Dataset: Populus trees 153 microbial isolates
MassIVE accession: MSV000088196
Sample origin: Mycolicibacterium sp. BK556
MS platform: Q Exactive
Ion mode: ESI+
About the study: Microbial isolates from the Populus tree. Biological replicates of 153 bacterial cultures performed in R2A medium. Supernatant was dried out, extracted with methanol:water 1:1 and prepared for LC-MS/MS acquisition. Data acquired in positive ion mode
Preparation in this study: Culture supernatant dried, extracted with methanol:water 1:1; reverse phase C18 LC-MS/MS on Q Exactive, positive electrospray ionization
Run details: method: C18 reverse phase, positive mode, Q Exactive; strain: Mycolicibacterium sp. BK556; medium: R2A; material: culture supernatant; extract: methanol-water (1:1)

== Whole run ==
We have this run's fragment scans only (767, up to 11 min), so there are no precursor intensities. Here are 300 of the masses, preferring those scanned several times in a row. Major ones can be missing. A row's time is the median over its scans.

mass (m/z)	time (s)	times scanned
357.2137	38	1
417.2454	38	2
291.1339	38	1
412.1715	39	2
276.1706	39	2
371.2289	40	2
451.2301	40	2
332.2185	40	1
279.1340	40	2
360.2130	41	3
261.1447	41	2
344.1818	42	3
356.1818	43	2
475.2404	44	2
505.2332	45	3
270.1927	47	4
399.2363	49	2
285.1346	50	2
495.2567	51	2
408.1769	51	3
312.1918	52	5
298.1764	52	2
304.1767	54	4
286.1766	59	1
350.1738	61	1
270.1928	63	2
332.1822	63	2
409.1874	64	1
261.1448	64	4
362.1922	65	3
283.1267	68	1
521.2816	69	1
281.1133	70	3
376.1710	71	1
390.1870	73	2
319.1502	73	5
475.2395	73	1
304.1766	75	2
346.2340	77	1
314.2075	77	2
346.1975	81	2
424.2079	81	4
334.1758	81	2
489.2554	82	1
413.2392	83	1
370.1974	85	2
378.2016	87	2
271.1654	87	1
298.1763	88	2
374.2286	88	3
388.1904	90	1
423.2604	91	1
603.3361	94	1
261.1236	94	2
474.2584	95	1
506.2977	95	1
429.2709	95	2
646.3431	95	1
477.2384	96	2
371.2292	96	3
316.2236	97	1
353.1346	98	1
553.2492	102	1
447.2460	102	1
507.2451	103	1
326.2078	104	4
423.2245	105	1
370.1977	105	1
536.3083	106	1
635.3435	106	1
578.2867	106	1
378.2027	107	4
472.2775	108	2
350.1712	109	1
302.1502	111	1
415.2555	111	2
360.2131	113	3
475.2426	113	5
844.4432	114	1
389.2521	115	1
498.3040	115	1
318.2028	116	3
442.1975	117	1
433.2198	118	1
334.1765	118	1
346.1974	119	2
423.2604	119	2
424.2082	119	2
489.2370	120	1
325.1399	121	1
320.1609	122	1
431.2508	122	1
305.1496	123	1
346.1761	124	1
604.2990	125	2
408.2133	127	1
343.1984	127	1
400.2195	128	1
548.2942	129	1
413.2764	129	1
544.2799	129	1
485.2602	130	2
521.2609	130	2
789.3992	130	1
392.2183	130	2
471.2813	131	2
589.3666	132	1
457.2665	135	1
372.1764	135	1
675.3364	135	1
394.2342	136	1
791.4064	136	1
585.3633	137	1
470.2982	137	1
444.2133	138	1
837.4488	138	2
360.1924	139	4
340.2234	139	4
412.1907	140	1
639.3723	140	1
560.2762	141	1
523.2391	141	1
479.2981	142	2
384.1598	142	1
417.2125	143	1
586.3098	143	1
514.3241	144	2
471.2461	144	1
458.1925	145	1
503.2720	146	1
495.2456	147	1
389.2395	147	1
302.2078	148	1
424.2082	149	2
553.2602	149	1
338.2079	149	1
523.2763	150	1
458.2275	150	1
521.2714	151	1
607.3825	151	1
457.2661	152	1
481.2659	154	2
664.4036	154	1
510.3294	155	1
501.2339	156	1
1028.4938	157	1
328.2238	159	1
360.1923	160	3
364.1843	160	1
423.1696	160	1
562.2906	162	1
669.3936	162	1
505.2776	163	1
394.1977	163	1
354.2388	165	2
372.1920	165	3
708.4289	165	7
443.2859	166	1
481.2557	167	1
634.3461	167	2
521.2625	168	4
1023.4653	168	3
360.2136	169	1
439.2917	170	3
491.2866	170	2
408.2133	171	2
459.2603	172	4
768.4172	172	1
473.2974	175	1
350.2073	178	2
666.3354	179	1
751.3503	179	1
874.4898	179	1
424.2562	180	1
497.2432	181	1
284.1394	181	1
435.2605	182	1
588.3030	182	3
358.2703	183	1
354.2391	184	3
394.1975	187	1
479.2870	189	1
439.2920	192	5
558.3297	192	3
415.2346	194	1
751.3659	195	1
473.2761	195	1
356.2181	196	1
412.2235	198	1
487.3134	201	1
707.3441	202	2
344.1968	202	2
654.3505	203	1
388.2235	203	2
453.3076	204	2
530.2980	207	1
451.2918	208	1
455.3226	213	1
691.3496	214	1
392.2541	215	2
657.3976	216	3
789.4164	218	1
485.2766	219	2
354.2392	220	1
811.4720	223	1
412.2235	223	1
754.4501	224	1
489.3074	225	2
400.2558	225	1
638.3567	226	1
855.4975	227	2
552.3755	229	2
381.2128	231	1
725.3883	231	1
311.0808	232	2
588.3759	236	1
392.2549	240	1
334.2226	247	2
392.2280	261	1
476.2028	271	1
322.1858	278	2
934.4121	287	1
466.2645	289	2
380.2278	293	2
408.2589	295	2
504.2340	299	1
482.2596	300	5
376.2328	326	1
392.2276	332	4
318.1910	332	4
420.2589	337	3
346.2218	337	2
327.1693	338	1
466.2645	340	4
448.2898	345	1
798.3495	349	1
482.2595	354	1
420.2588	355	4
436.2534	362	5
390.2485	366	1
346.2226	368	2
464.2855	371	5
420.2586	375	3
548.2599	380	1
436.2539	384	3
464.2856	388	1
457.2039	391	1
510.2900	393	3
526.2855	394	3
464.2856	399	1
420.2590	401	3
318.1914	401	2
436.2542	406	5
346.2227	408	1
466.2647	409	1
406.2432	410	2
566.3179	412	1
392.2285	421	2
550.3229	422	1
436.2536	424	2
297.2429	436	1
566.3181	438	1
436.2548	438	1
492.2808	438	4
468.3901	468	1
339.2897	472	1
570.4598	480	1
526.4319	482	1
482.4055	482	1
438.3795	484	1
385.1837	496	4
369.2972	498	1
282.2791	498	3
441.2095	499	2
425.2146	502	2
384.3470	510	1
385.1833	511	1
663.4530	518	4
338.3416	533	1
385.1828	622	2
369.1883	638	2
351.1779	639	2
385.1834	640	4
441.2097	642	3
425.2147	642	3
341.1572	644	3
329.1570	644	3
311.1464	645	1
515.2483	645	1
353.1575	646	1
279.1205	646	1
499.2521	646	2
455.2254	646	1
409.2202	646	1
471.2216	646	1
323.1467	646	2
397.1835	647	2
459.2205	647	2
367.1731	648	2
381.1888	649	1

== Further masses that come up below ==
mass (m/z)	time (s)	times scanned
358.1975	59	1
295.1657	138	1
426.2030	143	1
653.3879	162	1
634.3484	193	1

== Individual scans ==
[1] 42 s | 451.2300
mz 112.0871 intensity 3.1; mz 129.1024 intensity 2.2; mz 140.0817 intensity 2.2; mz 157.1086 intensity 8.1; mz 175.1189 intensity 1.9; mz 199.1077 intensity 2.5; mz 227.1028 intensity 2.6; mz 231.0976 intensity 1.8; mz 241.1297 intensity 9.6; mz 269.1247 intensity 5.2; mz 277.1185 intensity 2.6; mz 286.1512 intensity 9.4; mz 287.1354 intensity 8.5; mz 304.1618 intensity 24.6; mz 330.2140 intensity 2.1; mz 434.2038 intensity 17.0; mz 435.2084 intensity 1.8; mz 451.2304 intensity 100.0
Tentatively Arg-Glu-Phe, NC(N)=NCCCC(N)C(=O)NC(CCC(=O)O)C(=O)NC(Cc1ccccc1)C(=O)O or a related isomer (C20H30N6O6, [M+H]+). (p = 0.52).
Candidates for C20H30N6O6 [M+H]+, with the chance of each: Arg-Glu-Phe, NC(N)=NCCCC(N)C(=O)NC(CCC(=O)O)C(=O)NC(Cc1ccccc1)C(=O)O 0.22; other 0.78
Peak assignments: 112.0871: C5H10N3+; 129.1024: C6H13N2O+; 140.0817: C6H10N3O+; 157.1086: C6H13N4O+; 175.1189: C6H15N4O2+; 199.1077: C9H15N2O3+; 227.1028: C10H15N2O4+; 231.0976: C9H15N2O5+; 241.1297: C10H17N4O3+; 269.1247: C11H17N4O4+; 277.1185: C14H17N2O4+; 286.1512: C11H20N5O4+; 287.1354: C11H19N4O5+; 304.1618: C11H22N5O5+; 330.2140: C14H28N5O4+; 434.2038: C20H28N5O6+; 451.2304: C20H31N6O6+ (precursor)

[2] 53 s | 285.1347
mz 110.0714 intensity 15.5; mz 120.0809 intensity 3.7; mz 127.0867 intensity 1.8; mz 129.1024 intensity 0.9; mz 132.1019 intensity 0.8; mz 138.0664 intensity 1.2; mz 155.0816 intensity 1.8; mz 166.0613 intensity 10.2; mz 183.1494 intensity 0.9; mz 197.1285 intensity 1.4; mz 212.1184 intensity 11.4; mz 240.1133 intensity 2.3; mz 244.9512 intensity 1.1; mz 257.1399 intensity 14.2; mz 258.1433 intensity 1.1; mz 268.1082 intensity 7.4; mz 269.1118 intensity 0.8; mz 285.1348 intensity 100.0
Tentatively CYCLO(-HIS-PHE), O=C1NC(Cc2cnc[nH]2)C(=O)NC1Cc1ccccc1 or a related isomer (C15H16N4O2, [M+H]+). (p = 0.64). Class: Carboxylic acids and derivatives.
Peak assignments: 110.0714: C5H8N3+; 120.0809: C8H10N+; 127.0867: C6H11N2O+; 138.0664: C6H8N3O+; 155.0816: C7H11N2O2+; 166.0613: C7H8N3O2+; 212.1184: C13H14N3+; 240.1133: C14H14N3O+; 257.1399: C14H17N4O+; 268.1082: C15H14N3O2+; 285.1348: C15H17N4O2+ (precursor)

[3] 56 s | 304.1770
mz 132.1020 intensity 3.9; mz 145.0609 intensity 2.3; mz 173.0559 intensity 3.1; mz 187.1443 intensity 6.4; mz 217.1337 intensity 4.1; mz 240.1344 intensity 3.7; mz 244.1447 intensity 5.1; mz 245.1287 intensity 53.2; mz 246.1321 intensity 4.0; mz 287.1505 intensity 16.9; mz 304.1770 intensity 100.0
Tentatively N=C(N)NCCCC1NC(=O)C(Cc2ccccc2)NC1=O or a related isomer (C15H21N5O2, [M+H]+). (p = 0.63). Class: Carboxylic acids and derivatives.
Peak assignments: 132.1020: C6H14NO2+; 187.1443: C9H19N2O2+; 217.1337: C13H17N2O+; 244.1447: C14H18N3O+; 245.1287: C14H17N2O2+; 287.1505: C15H19N4O2+; 304.1770: C15H22N5O2+ (precursor)

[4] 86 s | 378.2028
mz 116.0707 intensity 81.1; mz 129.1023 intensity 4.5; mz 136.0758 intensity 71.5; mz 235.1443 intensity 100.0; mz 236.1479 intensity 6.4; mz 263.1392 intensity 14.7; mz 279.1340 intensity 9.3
Tentatively Tyr-Val-Pro, CC(C)C(NC(=O)C(N)Cc1ccc(O)cc1)C(=O)N1CCCC1C(=O)O or a related isomer (C19H27N3O5, [M+H]+). (p = 0.70).
Peak assignments: 116.0707: C5H10NO2+; 129.1023: C6H13N2O+; 136.0758: C8H10NO+; 235.1443: C13H19N2O2+; 263.1392: C14H19N2O3+; 279.1340: C14H19N2O4+

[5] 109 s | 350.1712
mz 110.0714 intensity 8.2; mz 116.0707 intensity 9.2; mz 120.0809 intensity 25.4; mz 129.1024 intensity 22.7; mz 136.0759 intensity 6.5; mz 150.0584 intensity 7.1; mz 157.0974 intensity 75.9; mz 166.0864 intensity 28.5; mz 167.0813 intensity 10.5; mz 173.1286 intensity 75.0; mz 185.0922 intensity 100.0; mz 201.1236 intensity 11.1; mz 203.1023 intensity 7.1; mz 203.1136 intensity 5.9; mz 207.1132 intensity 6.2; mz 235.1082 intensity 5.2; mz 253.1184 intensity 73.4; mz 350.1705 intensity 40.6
Tentatively Pro-Ser-Phe, O=C(O)C(Cc1ccccc1)NC(=O)C(CO)NC(=O)C1CCCN1 or a related isomer (C17H23N3O5, [M+H]+). (p = 0.52).
Candidates for C17H23N3O5 [M+H]+, with the chance of each: Pro-Ser-Phe, O=C(O)C(Cc1ccccc1)NC(=O)C(CO)NC(=O)C1CCCN1 0.35; other 0.65
Peak assignments: 110.0714: C5H8N3+; 116.0707: C5H10NO2+; 120.0809: C8H10N+; 129.1024: C6H13N2O+; 136.0759: C8H10NO+; 157.0974: C7H13N2O2+; 166.0864: C9H12NO2+; 167.0813: C8H11N2O2+; 173.1286: C8H17N2O2+; 185.0922: C8H13N2O3+; 201.1236: C9H17N2O3+; 203.1023: C8H15N2O4+; 207.1132: C11H15N2O2+; 235.1082: C12H15N2O3+; 253.1184: C12H17N2O4+; 350.1705: C17H24N3O5+ (precursor)

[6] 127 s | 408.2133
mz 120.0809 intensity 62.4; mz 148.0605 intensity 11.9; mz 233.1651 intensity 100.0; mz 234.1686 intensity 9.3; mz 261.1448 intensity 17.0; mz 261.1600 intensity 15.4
Tentatively Phe-Leu-Glu, CC(C)CC(NC(=O)C(N)Cc1ccccc1)C(=O)NC(CCC(=O)O)C(=O)O or a related isomer (C20H29N3O6, [M+H]+). (p = 0.53).
Candidates for C20H29N3O6 [M+H]+, with the chance of each: Phe-Leu-Glu, CC(C)CC(NC(=O)C(N)Cc1ccccc1)C(=O)NC(CCC(=O)O)C(=O)O 0.27; Phe-Ile-Glu, CCC(C)C(NC(=O)C(N)Cc1ccccc1)C(=O)NC(CCC(=O)O)C(=O)O 0.11; Ile-Phe-Glu, CCC(C)C(N)C(=O)NC(Cc1ccccc1)C(=O)NC(CCC(=O)O)C(=O)O 0.03; other 0.59
Peak assignments: 120.0809: C8H10N+; 148.0605: C5H10NO4+; 233.1651: C14H21N2O+; 261.1448: C11H21N2O5+; 261.1600: C15H21N2O2+

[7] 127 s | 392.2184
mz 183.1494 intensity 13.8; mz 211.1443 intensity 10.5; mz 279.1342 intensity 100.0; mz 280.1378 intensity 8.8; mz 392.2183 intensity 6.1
Tentatively Ile-Pro-Tyr, CCC(C)C(N)C(=O)N1CCCC1C(=O)NC(Cc1ccc(O)cc1)C(=O)O or a related isomer (C20H29N3O5, [M+H]+). (p = 0.52).
Candidates for C20H29N3O5 [M+H]+, with the chance of each: Ile-Pro-Tyr, CCC(C)C(N)C(=O)N1CCCC1C(=O)NC(Cc1ccc(O)cc1)C(=O)O 0.16; Leu-Pro-Tyr, CC(C)CC(N)C(=O)N1CCCC1C(=O)NC(Cc1ccc(O)cc1)C(=O)O 0.11; other 0.73
Peak assignments: 183.1494: C10H19N2O+; 211.1443: C11H19N2O2+; 279.1342: C14H19N2O4+; 392.2183: C20H30N3O5+ (precursor)

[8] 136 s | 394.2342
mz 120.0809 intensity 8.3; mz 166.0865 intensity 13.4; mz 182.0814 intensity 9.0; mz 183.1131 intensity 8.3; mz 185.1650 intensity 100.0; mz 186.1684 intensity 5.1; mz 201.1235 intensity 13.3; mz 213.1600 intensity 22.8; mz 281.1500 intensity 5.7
Tentatively Val-Leu-Tyr, CC(C)CC(NC(=O)C(N)C(C)C)C(=O)NC(Cc1ccc(O)cc1)C(=O)O or a related isomer (C20H31N3O5, [M+H]+). (p = 0.52).
Peak assignments: 120.0809: C8H10N+; 166.0865: C9H12NO2+; 182.0814: C9H12NO3+; 183.1131: C9H15N2O2+; 185.1650: C10H21N2O+; 201.1235: C9H17N2O3+; 213.1600: C11H21N2O2+; 281.1500: C14H21N2O4+

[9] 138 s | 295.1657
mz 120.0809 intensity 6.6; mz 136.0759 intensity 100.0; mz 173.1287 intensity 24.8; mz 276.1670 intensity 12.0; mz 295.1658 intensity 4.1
Likely H-Tyr-Ile-OH, CCC(C)C(NC(=O)C(N)Cc1ccc(O)cc1)C(=O)O or a close isomer (C15H22N2O4, [M+H]+). (p = 0.81).
Candidates for C15H22N2O4 [M+H]+, with the chance of each: H-Tyr-Ile-OH, CCC(C)C(NC(=O)C(N)Cc1ccc(O)cc1)C(=O)O 0.08; H-Tyr-Leu-OH, CC(C)CC(NC(=O)C(N)Cc1ccc(O)cc1)C(=O)O 0.05; other 0.87
Peak assignments: 120.0809: C8H10N+; 136.0759: C8H10NO+; 173.1287: C8H17N2O2+; 295.1658: C15H23N2O4+ (precursor)

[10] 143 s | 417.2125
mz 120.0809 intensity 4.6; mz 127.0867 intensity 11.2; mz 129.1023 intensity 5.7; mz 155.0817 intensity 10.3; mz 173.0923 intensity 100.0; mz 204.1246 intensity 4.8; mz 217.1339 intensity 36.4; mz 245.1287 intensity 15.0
Tentatively O=C(O)CNC(=O)C1CCCN1C(=O)C(Cc1ccccc1)NC(=O)C1CCCN1 or a related isomer (C21H28N4O5, [M+H]+). (p = 0.52).
Peak assignments: 120.0809: C8H10N+; 127.0867: C6H11N2O+; 129.1023: C6H13N2O+; 155.0817: C7H11N2O2+; 173.0923: C7H13N2O3+; 217.1339: C13H17N2O+; 245.1287: C14H17N2O2+

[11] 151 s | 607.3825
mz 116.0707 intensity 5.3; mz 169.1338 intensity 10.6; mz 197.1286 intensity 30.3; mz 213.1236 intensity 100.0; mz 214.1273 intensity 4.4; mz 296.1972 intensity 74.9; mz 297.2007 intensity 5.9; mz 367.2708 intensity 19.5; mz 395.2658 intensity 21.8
Tentatively CC(C)C(NC(=O)C1CCCN1)C(=O)NC(C(=O)NC(C(=O)N1CCCC1C(=O)N1CCCC1C(=O)O)C(C)C)C(C)C or a related isomer (C30H50N6O7, [M+H]+). (p = 0.65).
Peak assignments: 116.0707: C5H10NO2+; 169.1338: C9H17N2O+; 197.1286: C10H17N2O2+; 213.1236: C10H17N2O3+; 296.1972: C15H26N3O3+; 395.2658: C20H35N4O4+

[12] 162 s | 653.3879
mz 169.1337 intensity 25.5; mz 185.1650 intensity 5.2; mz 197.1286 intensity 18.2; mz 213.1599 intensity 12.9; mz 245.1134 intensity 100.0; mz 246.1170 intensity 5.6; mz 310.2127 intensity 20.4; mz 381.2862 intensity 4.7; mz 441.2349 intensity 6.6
Tentatively CC(C)CC(NC(=O)C(N)C(C)C)C(=O)N1CCCC1C(=O)NC(C(=O)N1CCCC1C(=O)NC(CCC(=O)O)C(=O)O)C(C)C or a related isomer (C31H52N6O9, [M+H]+). (p = 0.57).
Peak assignments: 169.1337: C9H17N2O+; 185.1650: C10H21N2O+; 197.1286: C10H17N2O2+; 213.1599: C11H21N2O2+; 245.1134: C10H17N2O5+; 310.2127: C16H28N3O3+; 441.2349: C20H33N4O7+

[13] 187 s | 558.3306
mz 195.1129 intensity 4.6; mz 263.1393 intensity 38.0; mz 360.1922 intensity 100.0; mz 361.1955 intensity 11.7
Likely CC(C)C(N)C(=O)NC(C(=O)N1CCCC1C(=O)N1CCCC1C(=O)NC(Cc1ccccc1)C(=O)O)C(C)C or a close isomer (C29H43N5O6, [M+H]+). (p = 0.78). Class: Polypeptides.
Peak assignments: 195.1129: C10H15N2O2+; 263.1393: C14H19N2O3+; 360.1922: C19H26N3O4+

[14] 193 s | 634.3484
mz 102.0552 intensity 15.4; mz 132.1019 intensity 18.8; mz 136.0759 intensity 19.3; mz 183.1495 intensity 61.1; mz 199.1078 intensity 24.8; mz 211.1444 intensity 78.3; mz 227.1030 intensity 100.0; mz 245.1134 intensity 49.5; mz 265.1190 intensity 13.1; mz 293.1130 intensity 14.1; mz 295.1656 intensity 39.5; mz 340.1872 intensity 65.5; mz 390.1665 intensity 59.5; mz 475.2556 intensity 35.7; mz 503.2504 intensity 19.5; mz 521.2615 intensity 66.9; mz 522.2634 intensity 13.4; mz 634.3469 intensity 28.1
Tentatively CCC(C)C(NC(=O)C(Cc1ccc(O)cc1)NC(=O)C(CC(C)C)NC(=O)C1CCCN1C(=O)C(N)CCC(=O)O)C(=O)O or a related isomer (C31H47N5O9, [M+H]+). (p = 0.51).
Peak assignments: 102.0552: C4H8NO2+; 132.1019: C6H14NO2+; 136.0759: C8H10NO+; 183.1495: C10H19N2O+; 199.1078: C9H15N2O3+; 211.1444: C11H19N2O2+; 227.1030: C10H15N2O4+; 245.1134: C10H17N2O5+; 265.1190: C13H17N2O4+; 293.1130: C14H17N2O5+; 295.1656: C15H23N2O4+; 340.1872: C16H26N3O5+; 390.1665: C19H24N3O6+; 475.2556: C24H35N4O6+; 503.2504: C25H35N4O7+; 521.2615: C25H37N4O8+; 634.3469: C31H48N5O9+ (precursor)

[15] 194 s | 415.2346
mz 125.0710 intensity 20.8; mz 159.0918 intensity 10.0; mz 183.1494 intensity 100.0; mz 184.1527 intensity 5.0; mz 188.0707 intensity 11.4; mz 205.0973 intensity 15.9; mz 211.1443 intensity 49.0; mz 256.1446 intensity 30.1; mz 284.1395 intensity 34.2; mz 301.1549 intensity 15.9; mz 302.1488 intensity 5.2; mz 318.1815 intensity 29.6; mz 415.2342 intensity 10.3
Tentatively CCC(C)C(NC(=O)C(Cc1c[nH]c2ccccc12)NC(=O)C1CCCN1)C(=O)O or a related isomer (C22H30N4O4, [M+H]+). (p = 0.51).
Peak assignments: 125.0710: C6H9N2O+; 159.0918: C10H11N2+; 183.1494: C10H19N2O+; 188.0707: C11H10NO2+; 205.0973: C11H13N2O2+; 211.1443: C11H19N2O2+; 256.1446: C15H18N3O+; 284.1395: C16H18N3O2+; 301.1549: C17H21N2O3+; 318.1815: C17H24N3O3+; 415.2342: C22H31N4O4+ (precursor)

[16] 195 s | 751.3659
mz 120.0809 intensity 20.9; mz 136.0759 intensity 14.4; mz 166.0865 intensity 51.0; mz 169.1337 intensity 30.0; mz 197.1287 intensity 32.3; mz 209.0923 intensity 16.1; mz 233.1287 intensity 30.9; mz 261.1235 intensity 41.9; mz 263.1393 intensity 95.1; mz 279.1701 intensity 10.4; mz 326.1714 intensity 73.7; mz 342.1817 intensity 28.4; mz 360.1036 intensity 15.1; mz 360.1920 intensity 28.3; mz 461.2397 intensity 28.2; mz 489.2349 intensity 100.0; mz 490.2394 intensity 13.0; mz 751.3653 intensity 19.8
Likely CC(C)C(NC(=O)C1CCCN1C(=O)C(N)Cc1ccc(O)cc1)C(=O)NC(CCC(=O)O)C(=O)N1CCCC1C(=O)NC(Cc1ccccc1)C(=O)O or a close isomer (C38H50N6O10, [M+H]+). (p = 0.78).
Peak assignments: 120.0809: C8H10N+; 136.0759: C8H10NO+; 166.0865: C9H12NO2+; 169.1337: C9H17N2O+; 197.1287: C10H17N2O2+; 209.0923: C10H13N2O3+; 233.1287: C13H17N2O2+; 261.1235: C14H17N2O3+; 263.1393: C14H19N2O3+; 279.1701: C15H23N2O3+; 326.1714: C15H24N3O5+; 342.1817: C19H24N3O3+; 360.1920: C19H26N3O4+; 489.2349: C24H33N4O7+; 751.3653: C38H51N6O10+ (precursor)

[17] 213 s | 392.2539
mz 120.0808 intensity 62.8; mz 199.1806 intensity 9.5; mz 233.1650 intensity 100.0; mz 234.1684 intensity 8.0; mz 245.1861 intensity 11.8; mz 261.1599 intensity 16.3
Tentatively Phe-Leu-Leu, CC(C)CC(NC(=O)C(CC(C)C)NC(=O)C(N)Cc1ccccc1)C(=O)O or a related isomer (C21H33N3O4, [M+H]+). (p = 0.53). Class: Polypeptides.
Candidates for C21H33N3O4 [M+H]+, with the chance of each: Phe-Leu-Leu, CC(C)CC(NC(=O)C(CC(C)C)NC(=O)C(N)Cc1ccccc1)C(=O)O 0.34; Phe-Leu-Ile, CCC(C)C(NC(=O)C(CC(C)C)NC(=O)C(N)Cc1ccccc1)C(=O)O 0.14; Phe-Ile-Leu, CCC(C)C(NC(=O)C(N)Cc1ccccc1)C(=O)NC(CC(C)C)C(=O)O 0.08; Phe-Ile-Ile, CCC(C)C(NC(=O)C(NC(=O)C(N)Cc1ccccc1)C(C)CC)C(=O)O 0.05; other 0.39
Peak assignments: 120.0808: C8H10N+; 199.1806: C11H23N2O+; 233.1650: C14H21N2O+; 245.1861: C12H25N2O3+; 261.1599: C15H21N2O2+

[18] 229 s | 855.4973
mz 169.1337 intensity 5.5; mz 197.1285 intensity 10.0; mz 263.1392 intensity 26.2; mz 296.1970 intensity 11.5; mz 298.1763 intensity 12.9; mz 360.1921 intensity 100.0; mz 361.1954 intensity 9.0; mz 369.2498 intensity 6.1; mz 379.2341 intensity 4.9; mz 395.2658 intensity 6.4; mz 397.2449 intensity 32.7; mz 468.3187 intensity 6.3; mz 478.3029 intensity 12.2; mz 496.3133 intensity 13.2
Tentatively CC(C)C(NC(=O)C(NC(=O)C1CCCN1C(=O)C(N)C(C)O)C(C)C)C(=O)NC(C(=O)N1CCCC1C(=O)N1CCCC1C(=O)NC(Cc1ccccc1)C(=O)O)C(C)C or a related isomer (C43H66N8O10, [M+H]+). (p = 0.63).
Peak assignments: 169.1337: C9H17N2O+; 197.1285: C10H17N2O2+; 263.1392: C14H19N2O3+; 296.1970: C15H26N3O3+; 298.1763: C14H24N3O4+

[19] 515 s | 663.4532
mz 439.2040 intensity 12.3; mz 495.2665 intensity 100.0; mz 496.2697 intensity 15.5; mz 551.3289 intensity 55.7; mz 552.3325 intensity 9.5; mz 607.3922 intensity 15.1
C42H63O4P, seen as [M+H]+. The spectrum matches Tris(2,4-di-tert-butylphenyl)phosphate, CC(C)(C)c1ccc(OP(=O)(Oc2ccc(C(C)(C)C)cc2C(C)(C)C)Oc2ccc(C(C)(C)C)cc2C(C)(C)C)c(C(C)(C)C)c1 (MSI level 2).
Peak assignments: 439.2040: C26H32O4P+; 495.2665: C30H40O4P+; 551.3289: C34H48O4P+; 607.3922: C38H56O4P+

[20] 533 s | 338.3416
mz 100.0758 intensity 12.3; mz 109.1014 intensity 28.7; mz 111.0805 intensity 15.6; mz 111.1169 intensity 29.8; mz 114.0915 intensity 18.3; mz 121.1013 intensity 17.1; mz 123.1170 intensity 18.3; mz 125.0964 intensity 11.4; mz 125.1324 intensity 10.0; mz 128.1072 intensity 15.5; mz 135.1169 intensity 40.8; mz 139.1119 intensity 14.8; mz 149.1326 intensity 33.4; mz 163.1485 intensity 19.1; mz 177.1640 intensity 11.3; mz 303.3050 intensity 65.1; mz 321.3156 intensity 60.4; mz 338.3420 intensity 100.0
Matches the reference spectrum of FA 22:1 amide: C22H43NO, ion [M+H]+.
Peak assignments: 109.1014: C8H13+; 111.1169: C8H15+; 114.0915: C6H12NO+; 121.1013: C9H13+; 123.1170: C9H15+; 125.1324: C9H17+; 128.1072: C7H14NO+; 135.1169: C10H15+; 139.1119: C9H15O+; 149.1326: C11H17+; 163.1485: C12H19+; 177.1640: C13H21+; 303.3050: C22H39+; 321.3156: C22H41O+; 338.3420: C22H44NO+ (precursor)

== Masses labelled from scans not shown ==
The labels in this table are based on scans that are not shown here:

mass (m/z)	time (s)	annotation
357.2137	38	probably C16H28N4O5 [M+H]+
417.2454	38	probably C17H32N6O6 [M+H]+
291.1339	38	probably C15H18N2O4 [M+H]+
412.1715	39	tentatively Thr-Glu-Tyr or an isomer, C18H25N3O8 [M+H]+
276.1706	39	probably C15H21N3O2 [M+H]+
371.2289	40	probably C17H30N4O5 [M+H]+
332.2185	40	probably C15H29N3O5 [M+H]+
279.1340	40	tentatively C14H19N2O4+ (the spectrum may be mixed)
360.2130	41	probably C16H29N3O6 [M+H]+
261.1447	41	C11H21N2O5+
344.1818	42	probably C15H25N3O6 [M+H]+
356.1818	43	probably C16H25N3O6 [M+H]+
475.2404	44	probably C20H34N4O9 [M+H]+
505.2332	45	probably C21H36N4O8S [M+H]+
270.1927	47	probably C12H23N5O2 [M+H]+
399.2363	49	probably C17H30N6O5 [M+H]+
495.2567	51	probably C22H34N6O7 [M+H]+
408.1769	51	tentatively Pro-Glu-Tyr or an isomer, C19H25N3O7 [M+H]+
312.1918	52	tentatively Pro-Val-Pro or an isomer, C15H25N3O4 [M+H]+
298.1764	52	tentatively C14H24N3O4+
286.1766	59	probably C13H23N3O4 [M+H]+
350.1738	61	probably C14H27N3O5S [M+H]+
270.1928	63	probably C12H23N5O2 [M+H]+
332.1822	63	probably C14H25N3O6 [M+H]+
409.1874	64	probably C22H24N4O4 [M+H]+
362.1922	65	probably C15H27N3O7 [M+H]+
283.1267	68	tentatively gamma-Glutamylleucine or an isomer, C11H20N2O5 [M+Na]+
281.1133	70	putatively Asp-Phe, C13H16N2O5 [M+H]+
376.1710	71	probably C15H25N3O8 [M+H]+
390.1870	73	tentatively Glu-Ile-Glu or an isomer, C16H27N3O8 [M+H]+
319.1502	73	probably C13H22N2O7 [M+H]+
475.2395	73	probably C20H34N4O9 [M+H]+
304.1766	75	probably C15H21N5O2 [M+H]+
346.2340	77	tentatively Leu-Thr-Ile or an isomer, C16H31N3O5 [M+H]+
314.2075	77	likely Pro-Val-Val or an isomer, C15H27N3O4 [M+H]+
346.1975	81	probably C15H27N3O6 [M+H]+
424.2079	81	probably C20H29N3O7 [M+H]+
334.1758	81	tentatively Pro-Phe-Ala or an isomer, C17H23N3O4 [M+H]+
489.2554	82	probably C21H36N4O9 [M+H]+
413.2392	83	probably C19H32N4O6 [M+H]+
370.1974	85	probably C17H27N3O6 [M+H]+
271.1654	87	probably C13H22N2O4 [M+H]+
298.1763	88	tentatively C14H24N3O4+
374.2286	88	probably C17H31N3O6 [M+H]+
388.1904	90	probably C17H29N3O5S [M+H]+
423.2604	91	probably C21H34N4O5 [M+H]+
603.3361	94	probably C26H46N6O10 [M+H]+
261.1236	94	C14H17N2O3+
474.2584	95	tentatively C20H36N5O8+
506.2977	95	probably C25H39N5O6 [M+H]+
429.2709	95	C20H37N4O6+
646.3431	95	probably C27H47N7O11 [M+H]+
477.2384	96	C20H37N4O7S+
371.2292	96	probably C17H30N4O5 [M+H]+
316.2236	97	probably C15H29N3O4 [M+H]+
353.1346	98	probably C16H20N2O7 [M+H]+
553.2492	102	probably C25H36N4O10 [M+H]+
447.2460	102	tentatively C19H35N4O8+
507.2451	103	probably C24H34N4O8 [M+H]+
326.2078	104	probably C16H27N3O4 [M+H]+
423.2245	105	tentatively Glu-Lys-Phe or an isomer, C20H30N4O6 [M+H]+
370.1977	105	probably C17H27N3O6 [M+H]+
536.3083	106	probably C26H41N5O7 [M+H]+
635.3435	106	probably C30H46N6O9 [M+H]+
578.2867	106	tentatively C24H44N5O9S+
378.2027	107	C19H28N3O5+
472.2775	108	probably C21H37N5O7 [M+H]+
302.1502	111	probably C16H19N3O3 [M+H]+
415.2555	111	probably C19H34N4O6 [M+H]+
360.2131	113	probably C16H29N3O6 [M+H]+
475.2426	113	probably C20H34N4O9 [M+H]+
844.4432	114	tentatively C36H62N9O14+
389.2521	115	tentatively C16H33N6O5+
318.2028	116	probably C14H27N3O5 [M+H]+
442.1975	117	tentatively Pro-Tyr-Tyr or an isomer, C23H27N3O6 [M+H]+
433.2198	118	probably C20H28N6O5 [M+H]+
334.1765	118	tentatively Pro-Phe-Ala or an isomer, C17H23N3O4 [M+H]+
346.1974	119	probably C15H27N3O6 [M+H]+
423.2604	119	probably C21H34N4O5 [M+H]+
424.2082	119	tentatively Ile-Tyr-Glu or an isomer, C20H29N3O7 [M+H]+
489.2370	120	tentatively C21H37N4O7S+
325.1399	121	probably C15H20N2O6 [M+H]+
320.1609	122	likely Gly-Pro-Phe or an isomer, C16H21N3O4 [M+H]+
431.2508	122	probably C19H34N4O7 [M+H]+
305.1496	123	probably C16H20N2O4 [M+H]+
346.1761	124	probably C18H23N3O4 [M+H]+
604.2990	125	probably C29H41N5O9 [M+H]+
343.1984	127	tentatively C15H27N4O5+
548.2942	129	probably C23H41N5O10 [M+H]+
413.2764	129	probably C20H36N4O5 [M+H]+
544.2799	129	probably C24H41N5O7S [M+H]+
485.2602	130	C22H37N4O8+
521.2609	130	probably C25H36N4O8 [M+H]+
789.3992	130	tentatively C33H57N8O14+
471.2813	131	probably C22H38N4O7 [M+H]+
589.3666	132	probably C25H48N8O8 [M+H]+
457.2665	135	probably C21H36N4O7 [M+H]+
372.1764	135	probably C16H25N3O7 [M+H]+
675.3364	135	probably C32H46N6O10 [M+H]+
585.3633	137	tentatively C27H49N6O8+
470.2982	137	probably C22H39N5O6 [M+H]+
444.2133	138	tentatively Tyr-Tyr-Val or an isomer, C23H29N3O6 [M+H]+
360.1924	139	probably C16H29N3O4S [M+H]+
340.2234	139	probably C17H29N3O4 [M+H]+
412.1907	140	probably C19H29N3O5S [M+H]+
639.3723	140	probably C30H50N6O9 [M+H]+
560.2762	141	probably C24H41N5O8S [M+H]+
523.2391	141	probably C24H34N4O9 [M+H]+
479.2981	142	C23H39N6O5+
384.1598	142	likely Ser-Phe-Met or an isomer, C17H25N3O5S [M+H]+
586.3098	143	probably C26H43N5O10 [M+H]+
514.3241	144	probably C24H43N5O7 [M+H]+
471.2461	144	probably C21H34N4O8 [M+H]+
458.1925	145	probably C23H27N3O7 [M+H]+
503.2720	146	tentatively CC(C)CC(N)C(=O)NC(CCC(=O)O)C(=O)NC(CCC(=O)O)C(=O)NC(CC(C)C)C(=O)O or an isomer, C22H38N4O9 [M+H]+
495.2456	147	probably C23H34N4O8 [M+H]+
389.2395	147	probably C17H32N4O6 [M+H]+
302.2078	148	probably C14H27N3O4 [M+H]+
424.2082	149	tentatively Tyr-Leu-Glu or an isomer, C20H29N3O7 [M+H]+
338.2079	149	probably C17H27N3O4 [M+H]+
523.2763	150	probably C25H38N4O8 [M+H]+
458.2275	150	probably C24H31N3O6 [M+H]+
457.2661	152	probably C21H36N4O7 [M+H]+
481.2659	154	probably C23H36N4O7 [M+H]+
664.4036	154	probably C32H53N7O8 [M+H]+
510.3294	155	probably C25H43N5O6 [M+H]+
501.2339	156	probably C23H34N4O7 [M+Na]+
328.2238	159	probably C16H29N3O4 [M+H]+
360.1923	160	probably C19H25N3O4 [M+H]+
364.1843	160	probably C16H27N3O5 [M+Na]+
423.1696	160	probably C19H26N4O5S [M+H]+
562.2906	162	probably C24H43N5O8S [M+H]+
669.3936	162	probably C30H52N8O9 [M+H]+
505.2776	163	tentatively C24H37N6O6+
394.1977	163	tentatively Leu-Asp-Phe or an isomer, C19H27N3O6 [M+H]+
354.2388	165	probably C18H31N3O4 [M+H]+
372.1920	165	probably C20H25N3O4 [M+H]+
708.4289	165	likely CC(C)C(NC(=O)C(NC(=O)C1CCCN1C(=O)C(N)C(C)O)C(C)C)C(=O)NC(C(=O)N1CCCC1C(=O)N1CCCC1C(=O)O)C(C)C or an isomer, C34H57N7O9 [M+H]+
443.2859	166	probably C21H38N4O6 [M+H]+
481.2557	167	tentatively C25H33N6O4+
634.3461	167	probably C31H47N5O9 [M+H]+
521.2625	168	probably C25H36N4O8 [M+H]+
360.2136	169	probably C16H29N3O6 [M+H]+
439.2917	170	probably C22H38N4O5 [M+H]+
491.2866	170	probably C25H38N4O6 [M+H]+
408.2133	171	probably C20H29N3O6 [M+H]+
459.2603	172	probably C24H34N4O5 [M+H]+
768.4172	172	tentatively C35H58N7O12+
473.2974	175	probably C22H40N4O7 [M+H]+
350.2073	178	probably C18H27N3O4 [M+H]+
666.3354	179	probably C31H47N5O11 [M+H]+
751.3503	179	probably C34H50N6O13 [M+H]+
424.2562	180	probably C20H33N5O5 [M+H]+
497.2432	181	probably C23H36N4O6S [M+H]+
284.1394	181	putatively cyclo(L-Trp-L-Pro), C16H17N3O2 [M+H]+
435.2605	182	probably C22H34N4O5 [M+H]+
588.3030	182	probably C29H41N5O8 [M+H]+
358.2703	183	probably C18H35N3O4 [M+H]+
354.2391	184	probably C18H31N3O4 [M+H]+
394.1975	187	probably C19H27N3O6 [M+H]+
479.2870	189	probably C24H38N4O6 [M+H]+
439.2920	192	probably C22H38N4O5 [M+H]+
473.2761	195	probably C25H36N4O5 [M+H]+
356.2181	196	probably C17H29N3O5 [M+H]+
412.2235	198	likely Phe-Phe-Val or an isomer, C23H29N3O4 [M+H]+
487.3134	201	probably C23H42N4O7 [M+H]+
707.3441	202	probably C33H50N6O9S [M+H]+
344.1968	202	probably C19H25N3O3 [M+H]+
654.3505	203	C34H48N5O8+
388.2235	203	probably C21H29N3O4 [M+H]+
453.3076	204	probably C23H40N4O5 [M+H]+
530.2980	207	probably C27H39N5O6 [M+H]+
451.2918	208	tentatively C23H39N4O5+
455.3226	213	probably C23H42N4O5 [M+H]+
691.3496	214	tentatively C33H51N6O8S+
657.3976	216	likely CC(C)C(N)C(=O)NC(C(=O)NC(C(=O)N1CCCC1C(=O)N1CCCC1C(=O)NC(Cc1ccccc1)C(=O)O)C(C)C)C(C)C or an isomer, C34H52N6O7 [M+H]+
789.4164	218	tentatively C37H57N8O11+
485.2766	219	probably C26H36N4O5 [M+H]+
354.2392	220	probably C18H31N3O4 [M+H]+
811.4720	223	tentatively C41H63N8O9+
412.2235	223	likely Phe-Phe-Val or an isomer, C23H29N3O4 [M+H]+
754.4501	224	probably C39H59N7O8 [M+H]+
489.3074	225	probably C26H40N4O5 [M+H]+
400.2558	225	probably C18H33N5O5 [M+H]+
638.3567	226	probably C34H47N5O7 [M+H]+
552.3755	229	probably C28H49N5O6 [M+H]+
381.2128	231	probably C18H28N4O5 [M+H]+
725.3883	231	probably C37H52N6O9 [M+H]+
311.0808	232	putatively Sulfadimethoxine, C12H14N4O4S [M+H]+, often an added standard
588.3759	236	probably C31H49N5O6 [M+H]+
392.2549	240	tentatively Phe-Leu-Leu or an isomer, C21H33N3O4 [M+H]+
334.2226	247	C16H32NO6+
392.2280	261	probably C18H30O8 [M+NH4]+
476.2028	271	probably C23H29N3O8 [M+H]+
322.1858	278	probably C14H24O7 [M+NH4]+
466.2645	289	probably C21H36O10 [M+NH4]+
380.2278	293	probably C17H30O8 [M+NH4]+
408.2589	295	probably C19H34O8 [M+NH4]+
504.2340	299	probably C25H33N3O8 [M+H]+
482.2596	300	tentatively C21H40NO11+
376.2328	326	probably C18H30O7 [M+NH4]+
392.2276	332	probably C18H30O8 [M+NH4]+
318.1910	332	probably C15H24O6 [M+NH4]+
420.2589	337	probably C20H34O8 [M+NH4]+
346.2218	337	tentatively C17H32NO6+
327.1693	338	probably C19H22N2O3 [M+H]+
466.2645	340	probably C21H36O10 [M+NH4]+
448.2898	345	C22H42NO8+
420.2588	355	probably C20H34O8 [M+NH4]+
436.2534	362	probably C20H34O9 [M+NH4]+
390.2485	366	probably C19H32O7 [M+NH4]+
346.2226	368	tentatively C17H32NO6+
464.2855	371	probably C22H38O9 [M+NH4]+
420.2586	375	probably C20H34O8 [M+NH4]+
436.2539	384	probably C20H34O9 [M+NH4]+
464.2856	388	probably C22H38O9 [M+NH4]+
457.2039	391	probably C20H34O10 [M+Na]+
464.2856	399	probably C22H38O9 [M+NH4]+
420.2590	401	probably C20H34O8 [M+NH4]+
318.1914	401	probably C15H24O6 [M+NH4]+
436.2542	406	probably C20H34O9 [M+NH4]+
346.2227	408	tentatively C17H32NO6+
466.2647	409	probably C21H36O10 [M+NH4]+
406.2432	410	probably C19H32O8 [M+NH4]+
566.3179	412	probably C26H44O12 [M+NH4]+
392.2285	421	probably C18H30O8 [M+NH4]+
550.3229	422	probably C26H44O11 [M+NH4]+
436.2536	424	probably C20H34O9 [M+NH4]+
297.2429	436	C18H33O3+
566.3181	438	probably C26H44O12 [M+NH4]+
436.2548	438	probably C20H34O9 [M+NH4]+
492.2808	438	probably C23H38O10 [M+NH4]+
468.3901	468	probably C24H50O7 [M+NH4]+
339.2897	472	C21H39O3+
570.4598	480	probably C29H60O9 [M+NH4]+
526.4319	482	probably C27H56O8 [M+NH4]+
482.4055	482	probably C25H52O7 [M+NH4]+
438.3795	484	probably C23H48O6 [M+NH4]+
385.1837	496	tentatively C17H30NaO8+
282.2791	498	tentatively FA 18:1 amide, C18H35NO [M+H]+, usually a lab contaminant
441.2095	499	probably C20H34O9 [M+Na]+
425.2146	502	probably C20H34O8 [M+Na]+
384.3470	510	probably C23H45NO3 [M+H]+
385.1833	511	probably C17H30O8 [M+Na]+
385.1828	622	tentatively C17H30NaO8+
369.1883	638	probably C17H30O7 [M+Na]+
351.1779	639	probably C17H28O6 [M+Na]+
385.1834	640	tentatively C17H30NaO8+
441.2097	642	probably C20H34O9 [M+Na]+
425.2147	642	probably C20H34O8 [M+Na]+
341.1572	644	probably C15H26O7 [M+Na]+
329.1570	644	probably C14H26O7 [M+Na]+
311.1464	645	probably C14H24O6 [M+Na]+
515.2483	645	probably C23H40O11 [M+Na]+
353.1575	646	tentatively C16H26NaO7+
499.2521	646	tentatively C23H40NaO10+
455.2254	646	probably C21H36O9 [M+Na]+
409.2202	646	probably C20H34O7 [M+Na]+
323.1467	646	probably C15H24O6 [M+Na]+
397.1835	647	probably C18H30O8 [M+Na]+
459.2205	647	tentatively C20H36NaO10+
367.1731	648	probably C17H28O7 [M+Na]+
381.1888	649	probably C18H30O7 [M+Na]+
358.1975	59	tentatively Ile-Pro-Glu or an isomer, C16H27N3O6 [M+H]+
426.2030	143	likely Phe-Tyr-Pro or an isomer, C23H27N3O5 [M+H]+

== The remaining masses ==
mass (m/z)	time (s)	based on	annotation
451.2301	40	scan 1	tentatively Arg-Glu-Phe or an isomer, C20H30N6O6 [M+H]+
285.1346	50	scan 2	tentatively CYCLO(-HIS-PHE) or an isomer, C15H16N4O2 [M+H]+
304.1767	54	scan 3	tentatively N=C(N)NCCCC1NC(=O)C(Cc2ccccc2)NC1=O or an isomer, C15H21N5O2 [M+H]+
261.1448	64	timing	probably [M+H]+ of the molecule that gives 283.1267 (tentatively gamma-Glutamylleucine or an isomer)
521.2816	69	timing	probably [2M+H]+ of the molecule that gives 283.1267 (tentatively gamma-Glutamylleucine or an isomer)
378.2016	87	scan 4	tentatively Tyr-Val-Pro or an isomer, C19H27N3O5 [M+H]+
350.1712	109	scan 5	tentatively Pro-Ser-Phe or an isomer, C17H23N3O5 [M+H]+
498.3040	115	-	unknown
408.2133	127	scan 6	tentatively Phe-Leu-Glu or an isomer, C20H29N3O6 [M+H]+
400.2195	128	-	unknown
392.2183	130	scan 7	tentatively Ile-Pro-Tyr or an isomer, C20H29N3O5 [M+H]+
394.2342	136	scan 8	tentatively Val-Leu-Tyr or an isomer, C20H31N3O5 [M+H]+
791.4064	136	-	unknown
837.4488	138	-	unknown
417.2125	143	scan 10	tentatively O=C(O)CNC(=O)C1CCCN1C(=O)C(Cc1ccccc1)NC(=O)C1CCCN1 or an isomer, C21H28N4O5 [M+H]+
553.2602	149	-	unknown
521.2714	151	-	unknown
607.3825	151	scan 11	tentatively CC(C)C(NC(=O)C1CCCN1)C(=O)NC(C(=O)NC(C(=O)N1CCCC1C(=O)N1CCCC1C(=O)O)C(C)C)C(C)C or an isomer, C30H50N6O7 [M+H]+
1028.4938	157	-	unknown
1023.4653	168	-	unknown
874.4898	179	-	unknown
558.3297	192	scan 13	likely CC(C)C(N)C(=O)NC(C(=O)N1CCCC1C(=O)N1CCCC1C(=O)NC(Cc1ccccc1)C(=O)O)C(C)C or an isomer, C29H43N5O6 [M+H]+
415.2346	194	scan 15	tentatively CCC(C)C(NC(=O)C(Cc1c[nH]c2ccccc12)NC(=O)C1CCCN1)C(=O)O or an isomer, C22H30N4O4 [M+H]+
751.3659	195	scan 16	likely CC(C)C(NC(=O)C1CCCN1C(=O)C(N)Cc1ccc(O)cc1)C(=O)NC(CCC(=O)O)C(=O)N1CCCC1C(=O)NC(Cc1ccccc1)C(=O)O or an isomer, C38H50N6O10 [M+H]+
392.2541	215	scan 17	tentatively Phe-Leu-Leu or an isomer, C21H33N3O4 [M+H]+
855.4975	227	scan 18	tentatively CC(C)C(NC(=O)C(NC(=O)C1CCCN1C(=O)C(N)C(C)O)C(C)C)C(=O)NC(C(=O)N1CCCC1C(=O)N1CCCC1C(=O)NC(Cc1ccccc1)C(=O)O)C(C)C or an isomer, C43H66N8O10 [M+H]+
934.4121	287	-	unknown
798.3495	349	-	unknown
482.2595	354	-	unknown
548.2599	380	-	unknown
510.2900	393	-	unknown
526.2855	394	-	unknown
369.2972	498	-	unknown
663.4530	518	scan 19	putatively Tris(2,4-di-tert-butylphenyl)phosphate, C42H63O4P [M+H]+, usually a lab contaminant
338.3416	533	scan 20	putatively FA 22:1 amide, C22H43NO [M+H]+, usually a lab contaminant
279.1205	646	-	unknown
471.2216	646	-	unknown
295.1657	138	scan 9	likely H-Tyr-Ile-OH or an isomer, C15H22N2O4 [M+H]+
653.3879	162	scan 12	tentatively CC(C)CC(NC(=O)C(N)C(C)C)C(=O)N1CCCC1C(=O)NC(C(=O)N1CCCC1C(=O)NC(CCC(=O)O)C(=O)O)C(C)C or an isomer, C31H52N6O9 [M+H]+
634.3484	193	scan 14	tentatively CCC(C)C(NC(=O)C(Cc1ccc(O)cc1)NC(=O)C(CC(C)C)NC(=O)C1CCCN1C(=O)C(N)CCC(=O)O)C(=O)O or an isomer, C31H47N5O9 [M+H]+

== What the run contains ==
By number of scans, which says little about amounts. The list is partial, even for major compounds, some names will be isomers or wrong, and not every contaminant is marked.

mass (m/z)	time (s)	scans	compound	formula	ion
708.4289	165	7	likely CC(C)C(NC(=O)C(NC(=O)C1CCCN1C(=O)C(N)C(C)O)C(C)C)C(=O)NC(C(=O)N1CCCC1C(=O)N1CCCC1C(=O)O)C(C)C or an isomer	C34H57N7O9	[M+H]+
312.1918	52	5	tentatively Pro-Val-Pro or an isomer	C15H25N3O4	[M+H]+
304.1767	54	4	tentatively N=C(N)NCCCC1NC(=O)C(Cc2ccccc2)NC1=O or an isomer	C15H21N5O2	[M+H]+
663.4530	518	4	putatively Tris(2,4-di-tert-butylphenyl)phosphate, usually a lab contaminant	C42H63O4P	[M+H]+
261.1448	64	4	tentatively gamma-Glutamylleucine or an isomer	C11H20N2O5	probably [M+H]+
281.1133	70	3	putatively Asp-Phe	C13H16N2O5	[M+H]+
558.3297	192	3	likely CC(C)C(N)C(=O)NC(C(=O)N1CCCC1C(=O)N1CCCC1C(=O)NC(Cc1ccccc1)C(=O)O)C(C)C or an isomer	C29H43N5O6	[M+H]+
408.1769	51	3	tentatively Pro-Glu-Tyr or an isomer	C19H25N3O7	[M+H]+
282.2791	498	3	tentatively FA 18:1 amide, usually a lab contaminant	C18H35NO	[M+H]+
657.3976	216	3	likely CC(C)C(N)C(=O)NC(C(=O)NC(C(=O)N1CCCC1C(=O)N1CCCC1C(=O)NC(Cc1ccccc1)C(=O)O)C(C)C)C(C)C or an isomer	C34H52N6O7	[M+H]+
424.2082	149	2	tentatively Tyr-Leu-Glu or an isomer	C20H29N3O7	[M+H]+
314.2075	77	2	likely Pro-Val-Val or an isomer	C15H27N3O4	[M+H]+
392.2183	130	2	tentatively Ile-Pro-Tyr or an isomer	C20H29N3O5	[M+H]+
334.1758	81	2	tentatively Pro-Phe-Ala or an isomer	C17H23N3O4	[M+H]+
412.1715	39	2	tentatively Thr-Glu-Tyr or an isomer	C18H25N3O8	[M+H]+
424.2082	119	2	tentatively Ile-Tyr-Glu or an isomer	C20H29N3O7	[M+H]+
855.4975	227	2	tentatively CC(C)C(NC(=O)C(NC(=O)C1CCCN1C(=O)C(N)C(C)O)C(C)C)C(=O)NC(C(=O)N1CCCC1C(=O)N1CCCC1C(=O)NC(Cc1ccccc1)C(=O)O)C(C)C or an isomer	C43H66N8O10	[M+H]+
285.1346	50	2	tentatively CYCLO(-HIS-PHE) or an isomer	C15H16N4O2	[M+H]+
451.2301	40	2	tentatively Arg-Glu-Phe or an isomer	C20H30N6O6	[M+H]+
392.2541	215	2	tentatively Phe-Leu-Leu or an isomer	C21H33N3O4	[M+H]+
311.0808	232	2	putatively Sulfadimethoxine, often an added standard	C12H14N4O4S	[M+H]+
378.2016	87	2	tentatively Tyr-Val-Pro or an isomer	C19H27N3O5	[M+H]+
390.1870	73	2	tentatively Glu-Ile-Glu or an isomer	C16H27N3O8	[M+H]+
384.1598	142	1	likely Ser-Phe-Met or an isomer	C17H25N3O5S	[M+H]+
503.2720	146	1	tentatively CC(C)CC(N)C(=O)NC(CCC(=O)O)C(=O)NC(CCC(=O)O)C(=O)NC(CC(C)C)C(=O)O or an isomer	C22H38N4O9	[M+H]+
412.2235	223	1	likely Phe-Phe-Val or an isomer	C23H29N3O4	[M+H]+
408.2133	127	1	tentatively Phe-Leu-Glu or an isomer	C20H29N3O6	[M+H]+
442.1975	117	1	tentatively Pro-Tyr-Tyr or an isomer	C23H27N3O6	[M+H]+
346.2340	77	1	tentatively Leu-Thr-Ile or an isomer	C16H31N3O5	[M+H]+
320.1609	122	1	likely Gly-Pro-Phe or an isomer	C16H21N3O4	[M+H]+
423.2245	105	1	tentatively Glu-Lys-Phe or an isomer	C20H30N4O6	[M+H]+
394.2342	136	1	tentatively Val-Leu-Tyr or an isomer	C20H31N3O5	[M+H]+
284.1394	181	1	putatively cyclo(L-Trp-L-Pro)	C16H17N3O2	[M+H]+
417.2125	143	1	tentatively O=C(O)CNC(=O)C1CCCN1C(=O)C(Cc1ccccc1)NC(=O)C1CCCN1 or an isomer	C21H28N4O5	[M+H]+
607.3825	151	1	tentatively CC(C)C(NC(=O)C1CCCN1)C(=O)NC(C(=O)NC(C(=O)N1CCCC1C(=O)N1CCCC1C(=O)O)C(C)C)C(C)C or an isomer	C30H50N6O7	[M+H]+
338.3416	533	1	putatively FA 22:1 amide, usually a lab contaminant	C22H43NO	[M+H]+
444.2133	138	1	tentatively Tyr-Tyr-Val or an isomer	C23H29N3O6	[M+H]+
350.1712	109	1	tentatively Pro-Ser-Phe or an isomer	C17H23N3O5	[M+H]+
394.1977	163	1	tentatively Leu-Asp-Phe or an isomer	C19H27N3O6	[M+H]+
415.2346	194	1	tentatively CCC(C)C(NC(=O)C(Cc1c[nH]c2ccccc12)NC(=O)C1CCCN1)C(=O)O or an isomer	C22H30N4O4	[M+H]+
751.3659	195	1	likely CC(C)C(NC(=O)C1CCCN1C(=O)C(N)Cc1ccc(O)cc1)C(=O)NC(CCC(=O)O)C(=O)N1CCCC1C(=O)NC(Cc1ccccc1)C(=O)O or an isomer	C38H50N6O10	[M+H]+
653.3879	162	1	tentatively CC(C)CC(NC(=O)C(N)C(C)C)C(=O)N1CCCC1C(=O)NC(C(=O)N1CCCC1C(=O)NC(CCC(=O)O)C(=O)O)C(C)C or an isomer	C31H52N6O9	[M+H]+
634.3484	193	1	tentatively CCC(C)C(NC(=O)C(Cc1ccc(O)cc1)NC(=O)C(CC(C)C)NC(=O)C1CCCN1C(=O)C(N)CCC(=O)O)C(=O)O or an isomer	C31H47N5O9	[M+H]+
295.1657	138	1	likely H-Tyr-Ile-OH or an isomer	C15H22N2O4	[M+H]+
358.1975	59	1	tentatively Ile-Pro-Glu or an isomer	C16H27N3O6	[M+H]+
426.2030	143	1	likely Phe-Tyr-Pro or an isomer	C23H27N3O5	[M+H]+